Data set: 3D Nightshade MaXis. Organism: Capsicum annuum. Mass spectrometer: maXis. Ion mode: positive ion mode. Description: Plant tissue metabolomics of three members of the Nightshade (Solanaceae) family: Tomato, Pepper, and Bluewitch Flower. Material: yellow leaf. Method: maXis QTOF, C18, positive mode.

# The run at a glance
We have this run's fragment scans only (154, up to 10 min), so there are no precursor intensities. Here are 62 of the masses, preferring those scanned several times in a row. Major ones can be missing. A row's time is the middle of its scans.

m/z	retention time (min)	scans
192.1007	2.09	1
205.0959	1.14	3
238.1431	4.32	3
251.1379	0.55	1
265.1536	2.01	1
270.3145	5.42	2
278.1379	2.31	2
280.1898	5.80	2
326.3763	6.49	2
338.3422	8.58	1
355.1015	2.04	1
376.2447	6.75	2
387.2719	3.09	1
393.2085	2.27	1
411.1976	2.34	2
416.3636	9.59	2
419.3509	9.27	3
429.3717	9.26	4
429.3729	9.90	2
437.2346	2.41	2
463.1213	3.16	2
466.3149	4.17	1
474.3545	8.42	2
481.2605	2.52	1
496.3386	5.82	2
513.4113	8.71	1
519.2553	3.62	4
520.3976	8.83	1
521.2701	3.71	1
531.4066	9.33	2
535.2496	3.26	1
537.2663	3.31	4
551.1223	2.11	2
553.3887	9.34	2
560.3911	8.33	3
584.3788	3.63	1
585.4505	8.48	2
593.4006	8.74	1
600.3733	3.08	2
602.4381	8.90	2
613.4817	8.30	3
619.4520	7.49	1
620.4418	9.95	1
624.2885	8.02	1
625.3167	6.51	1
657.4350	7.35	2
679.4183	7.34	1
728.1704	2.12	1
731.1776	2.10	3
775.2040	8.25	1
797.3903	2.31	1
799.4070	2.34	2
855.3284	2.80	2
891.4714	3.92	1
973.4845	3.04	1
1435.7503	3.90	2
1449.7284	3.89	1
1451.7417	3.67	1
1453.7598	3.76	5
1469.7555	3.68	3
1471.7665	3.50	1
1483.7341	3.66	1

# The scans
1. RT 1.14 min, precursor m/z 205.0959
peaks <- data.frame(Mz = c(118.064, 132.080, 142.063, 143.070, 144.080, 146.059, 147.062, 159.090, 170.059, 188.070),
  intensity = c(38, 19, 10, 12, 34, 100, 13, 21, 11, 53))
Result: Level 2: Tryptophan | C11H12N2O2 | [M+H]+ | NC(Cc1c[nH]c2ccccc12)C(=O)O.
Peak assignments: 118.064 C8H8N+ loss of C3H5NO2; 132.080 C9H10N+ loss of C2H3NO2; 144.080 C10H10N+ loss of CH3NO2; 146.059 C9H8NO+ loss of C2H5NO; 170.059 C11H8NO+ loss of H2O + NH3; 188.070 C11H10NO2+ loss of NH3

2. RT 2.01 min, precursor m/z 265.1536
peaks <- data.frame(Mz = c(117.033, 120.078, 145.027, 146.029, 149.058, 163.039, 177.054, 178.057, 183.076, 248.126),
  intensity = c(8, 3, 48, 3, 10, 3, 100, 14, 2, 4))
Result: C14H20N2O3, seen as [M+H]+. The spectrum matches Feruloylputrescine, c1cc(C=CC(=O)NCCCCN)cc(OC)c1O (MSI level 2).
Peak assignments: 117.033 C8H5O+; 145.027 C9H5O2+; 149.058 C9H9O2+; 177.054 C10H9O3+ feruloyl acylium; 248.126 C14H18NO3+ loss of NH3

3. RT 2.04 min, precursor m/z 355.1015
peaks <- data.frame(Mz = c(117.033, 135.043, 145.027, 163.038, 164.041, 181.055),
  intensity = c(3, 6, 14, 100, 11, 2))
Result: [M+H]+, C16H18O9, O=C(C=Cc1ccc(O)c(O)c1)OC1CC(O)(C(=O)O)CC(O)C1O, Chlorogenic Acid [level 2] The spectrum does not separate it from Cryptochlorogenic acid (O=C(C=Cc1ccc(O)c(O)c1)OC1C(O)CC(O)(C(=O)O)CC1O).
Peak assignments: 117.033 C8H5O+; 135.043 C8H7O2+; 163.038 C9H7O3+

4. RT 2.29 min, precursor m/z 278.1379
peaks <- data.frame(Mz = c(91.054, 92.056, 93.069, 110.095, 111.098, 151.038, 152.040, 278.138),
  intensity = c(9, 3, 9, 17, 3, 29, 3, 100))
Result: Neutral formula C15H19NO4 ([M+H]+); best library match Convolidine, SMILES COc1cc(C(=O)OC2CC3CCC(C2)N3)ccc1O.
Peak assignments: 91.054 C7H7+; 93.069 C7H9+; 110.095 C7H12N+; 151.038 C8H7O3+; 278.138 precursor

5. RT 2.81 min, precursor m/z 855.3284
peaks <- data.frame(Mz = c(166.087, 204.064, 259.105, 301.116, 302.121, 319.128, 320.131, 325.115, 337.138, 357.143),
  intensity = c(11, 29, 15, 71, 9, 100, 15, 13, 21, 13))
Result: C41H51N4O16+; most likely C41H50N4O16 as [M+H]+. No structure assigned. Estimated probability 0.76.
Peak assignments: 166.087 C9H12NO2+; 319.128 C16H19N2O5+; 337.138 C16H21N2O6+

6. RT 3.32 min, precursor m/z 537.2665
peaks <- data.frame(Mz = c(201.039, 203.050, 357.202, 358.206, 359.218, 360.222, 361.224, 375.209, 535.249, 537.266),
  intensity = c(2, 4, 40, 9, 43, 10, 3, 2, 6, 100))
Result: C26H42NaO10+; most likely C26H42O10 as [M+Na]+. No structure assigned. Estimated probability 0.86.
Peak assignments: 357.202 C20H30NaO4+; 359.218 C20H32NaO4+; 537.266 precursor

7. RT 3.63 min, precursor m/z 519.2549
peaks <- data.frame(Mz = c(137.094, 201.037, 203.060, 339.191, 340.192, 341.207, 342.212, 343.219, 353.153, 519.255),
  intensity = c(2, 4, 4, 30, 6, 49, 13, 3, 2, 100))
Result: C26H40NaO9+; most likely C26H40O9 as [M+Na]+. No structure assigned. Estimated probability 0.94.
Peak assignments: 201.037 C6H10NaO6+; 339.191 C20H28NaO3+; 341.207 C20H30NaO3+; 519.255 precursor

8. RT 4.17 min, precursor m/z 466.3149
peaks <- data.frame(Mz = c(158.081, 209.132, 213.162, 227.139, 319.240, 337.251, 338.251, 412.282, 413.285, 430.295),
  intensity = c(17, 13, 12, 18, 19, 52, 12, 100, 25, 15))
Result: Formula C26H43NO6, ion [M+H]+. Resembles glycocholic acid (CC(CCC(=O)NCC(=O)O)C1CCC2C3C(O)CC4CC(O)CCC4(C)C3CC(O)C12C) but not peak for peak; possibly an isomer. Ambiguous: glycohyocholic acid (CC(CCC(=O)NCC(=O)O)C1CCC2C3C(O)C(O)C4CC(O)CCC4(C)C3CCC12C) fits too.
Peak assignments: 158.081 C7H12NO3+; 209.132 C16H17+; 213.162 C16H21+; 319.240 C24H31+; 337.251 C24H33O+; 430.295 C26H40NO4+ loss of 2 H2O

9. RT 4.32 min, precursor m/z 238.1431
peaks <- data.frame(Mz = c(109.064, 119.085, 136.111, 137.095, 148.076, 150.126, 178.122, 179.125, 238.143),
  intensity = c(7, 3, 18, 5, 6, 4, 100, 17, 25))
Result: C13H20NO3+; most likely C13H19NO3 as [M+H]+. No structure assigned. Estimated probability 0.86.
Peak assignments: 109.064 C7H9O+; 136.111 C9H14N+; 137.095 C9H13O+; 148.076 C9H10NO+ loss of C4H10O2; 178.122 C11H16NO+ loss of C2H4O2; 238.143 precursor

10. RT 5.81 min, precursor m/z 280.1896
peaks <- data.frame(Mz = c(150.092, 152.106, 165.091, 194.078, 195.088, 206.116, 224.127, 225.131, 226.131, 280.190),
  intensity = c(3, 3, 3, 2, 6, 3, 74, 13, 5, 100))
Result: C16H26NO3+; most likely C16H25NO3 as [M+H]+. No structure assigned. Estimated probability 0.97.
Peak assignments: 150.092 C9H12NO+; 152.106 C9H14NO+; 165.091 C10H13O2+; 224.127 C12H18NO3+ loss of C4H8; 280.190 precursor

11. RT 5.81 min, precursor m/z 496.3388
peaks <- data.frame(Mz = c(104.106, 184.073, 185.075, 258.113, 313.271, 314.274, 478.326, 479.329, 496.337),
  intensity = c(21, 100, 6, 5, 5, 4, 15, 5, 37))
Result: [M+H]+ of LPC 16:0, C24H50NO7P (rule-based lipid annotation). Branching and the place of the chain on the backbone are not determined.
Peak assignments: 104.106 C5H14NO+; 184.073 C5H15NO4P+; 313.271 C19H37O3+; 478.326 C24H49NO6P+ loss of H2O; 496.337 precursor

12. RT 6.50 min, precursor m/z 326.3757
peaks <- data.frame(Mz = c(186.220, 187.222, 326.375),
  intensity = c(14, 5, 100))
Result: [M]+ of C22H48N: Didecyl-dimethylammonium, CCCCCCCCCC[N+](C)(C)CCCCCCCCCC, or an isomer much like it. Estimated probability 0.96.
Peak assignments: 186.220 C12H28N+; 326.375 precursor

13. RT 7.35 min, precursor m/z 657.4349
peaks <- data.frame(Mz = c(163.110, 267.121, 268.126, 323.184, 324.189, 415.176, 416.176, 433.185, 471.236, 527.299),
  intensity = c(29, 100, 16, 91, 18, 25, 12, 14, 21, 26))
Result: Tentatively CC(C)(C)c1cc(CCC(=O)OCC(CO)(CO)COC(=O)CCc2cc(C(C)(C)C)c(O)c(C(C)(C)C)c2)cc(C(C)(C)C)c1O (C39H60O8, [M+H]+). Estimated probability 0.65.
Ranked candidates for C39H60O8 [M+H]+: CC(C)(C)c1cc(CCC(=O)OCC(CO)(CO)COC(=O)CCc2cc(C(C)(C)C)c(O)c(C(C)(C)C)c2)cc(C(C)(C)C)c1O, p=0.65; CC(C)(C)c1cc(CCC(=O)OCC(C)(COC(=O)CCc2cc(C(C)(C)C)c(O)c(C(C)(C)C)c2)C(O)O)cc(C(C)(C)C)c1O, p=0.07; not listed, p=0.28
Peak assignments: 267.121 C14H19O5+; 323.184 C18H27O5+; 415.176 C23H27O7+; 433.185 C23H29O8+; 471.236 C27H35O7+; 527.299 C31H43O7+

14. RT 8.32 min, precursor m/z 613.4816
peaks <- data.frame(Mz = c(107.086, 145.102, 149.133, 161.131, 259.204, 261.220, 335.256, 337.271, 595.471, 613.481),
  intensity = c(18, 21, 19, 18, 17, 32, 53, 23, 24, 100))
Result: C39H65O5+; most likely C39H64O5 as [M+H]+. No structure assigned. Estimated probability 0.95.
Peak assignments: 107.086 C8H11+; 145.102 C11H13+; 149.133 C11H17+; 259.204 C18H27O+; 261.220 C18H29O+; 335.256 C21H35O3+; 337.271 C21H37O3+; 595.471 C39H63O4+ loss of H2O; 613.481 precursor

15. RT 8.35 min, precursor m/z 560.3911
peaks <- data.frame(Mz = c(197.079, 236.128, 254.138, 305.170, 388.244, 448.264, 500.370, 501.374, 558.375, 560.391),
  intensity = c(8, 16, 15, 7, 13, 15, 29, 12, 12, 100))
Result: C31H55NNaO6+; most likely C31H55NO6 as [M+Na]+. No structure assigned. Estimated probability 0.84.
Peak assignments: 197.079 C8H14NaO4+; 236.128 C13H18NO3+; 305.170 C16H26NaO4+; 388.244 C21H35NNaO4+; 448.264 C23H39NNaO6+; 500.370 C29H51NNaO4+ loss of C2H4O2; 560.391 precursor

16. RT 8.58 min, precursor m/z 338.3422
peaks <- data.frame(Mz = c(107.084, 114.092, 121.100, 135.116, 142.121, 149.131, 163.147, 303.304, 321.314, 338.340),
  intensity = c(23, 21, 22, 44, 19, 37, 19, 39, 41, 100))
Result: Lipid FA 22:1 amide (C22H43NO, [M+H]+); chains and positions are not fixed. Estimated probability 0.98.
Peak assignments: 107.084 C8H11+; 114.092 C6H12NO+; 121.100 C9H13+; 135.116 C10H15+; 163.147 C12H19+; 303.304 C22H39+ loss of H2O + NH3; 321.314 C22H41O+ loss of NH3; 338.340 precursor

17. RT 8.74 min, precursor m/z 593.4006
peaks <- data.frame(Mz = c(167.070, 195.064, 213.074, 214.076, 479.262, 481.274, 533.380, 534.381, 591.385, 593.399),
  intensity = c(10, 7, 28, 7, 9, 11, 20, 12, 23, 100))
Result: Tentatively tris(2-ethylhexyl) 2-acetyloxypropane-1,2,3-tricarboxylate, CCCCC(CC)COC(=O)CC(CC(=O)OCC(CC)CCCC)(OC(C)=O)C(=O)OCC(CC)CCCC (C32H58O8, [M+Na]+). Estimated probability 0.56.
Ranked candidates for C32H58O8 [M+Na]+: tris(2-ethylhexyl) 2-acetyloxypropane-1,2,3-tricarboxylate, CCCCC(CC)COC(=O)CC(CC(=O)OCC(CC)CCCC)(OC(C)=O)C(=O)OCC(CC)CCCC, p=0.56; CC(=O)OC(CC(=O)OCCCCCC(C)C)(CC(=O)OCCCCCC(C)C)C(=O)OCCCCCC(C)C, p=0.06; not listed, p=0.38
Peak assignments: 167.070 C9H11O3+; 213.074 C8H14NaO5+; 479.262 C24H40NaO8+; 481.274 C24H42NaO8+; 533.380 C30H54NaO6+ loss of C2H4O2; 593.399 precursor

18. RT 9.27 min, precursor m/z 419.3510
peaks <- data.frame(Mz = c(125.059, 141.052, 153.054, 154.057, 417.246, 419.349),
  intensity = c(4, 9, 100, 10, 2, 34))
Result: C27H47O3+; most likely C27H46O3 as [M+H]+. No structure assigned. Estimated probability 0.91.
Ranked candidates for C27H46O3 [M+H]+: CCCCCCCCCCCCCCCCCCCCC1=CC(=O)C=C(OC)C1=O (in silico), p=0.08; COc1c(O)cc(O)cc1CCC(C)CCCC(C)CCCC(C)CCC=C(C)C, p=0.04; not listed, p=0.88
Peak assignments: 153.054 C8H9O3+; 419.349 precursor

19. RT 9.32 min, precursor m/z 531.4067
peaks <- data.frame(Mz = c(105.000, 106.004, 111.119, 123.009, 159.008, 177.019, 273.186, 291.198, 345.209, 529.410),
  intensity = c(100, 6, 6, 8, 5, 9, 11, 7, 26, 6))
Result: C30H59O5S+; most likely C30H58O5S as [M+H]+. No structure assigned. Estimated probability 0.97.
Ranked candidates for C30H58O5S [M+H]+: Didodecyl 3,3'-sulphinylbispropionate, CCCCCCCCCCCCOC(=O)CC[S+]([O-])CCC(=O)OCCCCCCCCCCCC, p=0.44; CCCCCCCCCCCCOC(=O)CCSCCC(=O)OCCCCCCC(O)CCCCC, p=0.04; CCCCCCCCCCCCOC(=O)CCSCC(O)C(=O)OCCCCCCCCCCCC, p=0.03; CCCCCCCCCCCCOC(=O)CCSCCC(=O)OCCCCCCCCCCCCO (in silico), p=0.03; not listed, p=0.46
Peak assignments: 105.000 C3H5O2S+; 291.198 C15H31O3S+; 345.209 C18H33O4S+

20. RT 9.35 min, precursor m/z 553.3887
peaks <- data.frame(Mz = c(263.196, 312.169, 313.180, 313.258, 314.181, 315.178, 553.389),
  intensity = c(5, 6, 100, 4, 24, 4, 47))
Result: Elutes with scan 19, and the two masses fit one molecule, C30H58O5S, as [M+H]+ there and [M+Na]+ here. So this ion is probably C30H58NaO5S+.
Ranked candidates for C30H58O5S [M+Na]+: Didodecyl 3,3'-sulphinylbispropionate, CCCCCCCCCCCCOC(=O)CC[S+]([O-])CCC(=O)OCCCCCCCCCCCC, p=0.37; not listed, p=0.63
Peak assignments: 263.196 C15H28NaO2+; 313.180 C15H30NaO3S+; 313.258 C19H37OS+; 553.389 precursor

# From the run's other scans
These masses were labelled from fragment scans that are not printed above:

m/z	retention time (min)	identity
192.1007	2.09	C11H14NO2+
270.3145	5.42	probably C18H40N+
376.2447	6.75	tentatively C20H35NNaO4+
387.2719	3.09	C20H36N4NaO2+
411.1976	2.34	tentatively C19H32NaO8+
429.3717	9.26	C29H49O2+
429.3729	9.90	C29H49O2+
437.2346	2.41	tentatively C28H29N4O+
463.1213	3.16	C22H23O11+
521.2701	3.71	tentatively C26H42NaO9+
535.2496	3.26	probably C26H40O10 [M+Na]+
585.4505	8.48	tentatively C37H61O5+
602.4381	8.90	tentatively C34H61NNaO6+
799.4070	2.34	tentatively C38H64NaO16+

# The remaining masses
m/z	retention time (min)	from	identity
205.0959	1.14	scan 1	putatively Tryptophan, C11H12N2O2 [M+H]+
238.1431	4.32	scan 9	probably C13H19NO3 [M+H]+
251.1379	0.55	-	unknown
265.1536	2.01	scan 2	putatively Feruloylputrescine, C14H20N2O3 [M+H]+
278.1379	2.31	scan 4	putatively Convolidine, C15H19NO4 [M+H]+
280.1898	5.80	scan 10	probably C16H25NO3 [M+H]+
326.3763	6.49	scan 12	Didecyl-dimethylammonium or an isomer, C22H48N [M]+, usually a lab contaminant
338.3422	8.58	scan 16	FA 22:1 amide, C22H43NO [M+H]+, usually a lab contaminant
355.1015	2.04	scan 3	putatively Chlorogenic Acid or an isomer, C16H18O9 [M+H]+
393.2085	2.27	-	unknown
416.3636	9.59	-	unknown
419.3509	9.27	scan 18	probably C27H46O3 [M+H]+
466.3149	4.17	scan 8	tentatively glycocholic acid or an isomer, C26H43NO6 [M+H]+
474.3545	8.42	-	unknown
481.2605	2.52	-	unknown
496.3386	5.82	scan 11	LPC 16:0, C24H50NO7P [M+H]+
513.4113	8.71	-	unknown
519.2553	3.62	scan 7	probably C26H40O9 [M+Na]+
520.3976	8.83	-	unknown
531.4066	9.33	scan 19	probably C30H58O5S [M+H]+
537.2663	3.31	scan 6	probably C26H42O10 [M+Na]+
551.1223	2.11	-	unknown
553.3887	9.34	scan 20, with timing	probably [M+Na]+ of the molecule that gives 531.4066 (C30H58O5S)
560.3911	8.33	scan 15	probably C31H55NO6 [M+Na]+
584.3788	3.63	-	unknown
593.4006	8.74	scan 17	tentatively tris(2-ethylhexyl) 2-acetyloxypropane-1,2,3-tricarboxylate, C32H58O8 [M+Na]+, usually a lab contaminant
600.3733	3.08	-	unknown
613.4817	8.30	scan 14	probably C39H64O5 [M+H]+
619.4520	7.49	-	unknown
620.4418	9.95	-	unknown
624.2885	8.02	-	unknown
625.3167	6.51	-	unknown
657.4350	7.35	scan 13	tentatively CC(C)(C)c1cc(CCC(=O)OCC(CO)(CO)COC(=O)CCc2cc(C(C)(C)C)c(O)c(C(C)(C)C)c2)cc(C(C)(C)C)c1O, C39H60O8 [M+H]+, usually a lab contaminant
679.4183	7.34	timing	probably [M+Na]+ of the molecule that gives 657.4350 (C39H60O8), usually a lab contaminant
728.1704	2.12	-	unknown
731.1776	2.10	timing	probably [2M+Na]+ of the molecule that gives 355.1015 (putatively Chlorogenic Acid or an isomer)
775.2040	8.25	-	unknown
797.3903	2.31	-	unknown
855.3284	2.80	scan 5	probably C41H50N4O16 [M+H]+
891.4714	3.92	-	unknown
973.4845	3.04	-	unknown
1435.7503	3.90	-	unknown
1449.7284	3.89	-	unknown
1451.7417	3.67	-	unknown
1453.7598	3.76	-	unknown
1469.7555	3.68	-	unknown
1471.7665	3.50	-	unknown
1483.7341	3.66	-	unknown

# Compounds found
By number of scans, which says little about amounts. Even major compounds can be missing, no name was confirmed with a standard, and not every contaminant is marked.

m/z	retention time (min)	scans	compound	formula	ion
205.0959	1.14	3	putatively Tryptophan	C11H12N2O2	[M+H]+
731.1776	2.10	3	putatively Chlorogenic Acid or an isomer	C16H18O9	probably [2M+Na]+
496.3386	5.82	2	LPC 16:0	C24H50NO7P	[M+H]+
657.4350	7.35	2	tentatively CC(C)(C)c1cc(CCC(=O)OCC(CO)(CO)COC(=O)CCc2cc(C(C)(C)C)c(O)c(C(C)(C)C)c2)cc(C(C)(C)C)c1O, usually a lab contaminant	C39H60O8	[M+H]+
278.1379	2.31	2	putatively Convolidine	C15H19NO4	[M+H]+
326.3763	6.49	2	Didecyl-dimethylammonium or an isomer, usually a lab contaminant	C22H48N	[M]+
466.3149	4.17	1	tentatively glycocholic acid or an isomer	C26H43NO6	[M+H]+
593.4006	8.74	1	tentatively tris(2-ethylhexyl) 2-acetyloxypropane-1,2,3-tricarboxylate, usually a lab contaminant	C32H58O8	[M+Na]+
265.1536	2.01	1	putatively Feruloylputrescine	C14H20N2O3	[M+H]+
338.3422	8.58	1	FA 22:1 amide, usually a lab contaminant	C22H43NO	[M+H]+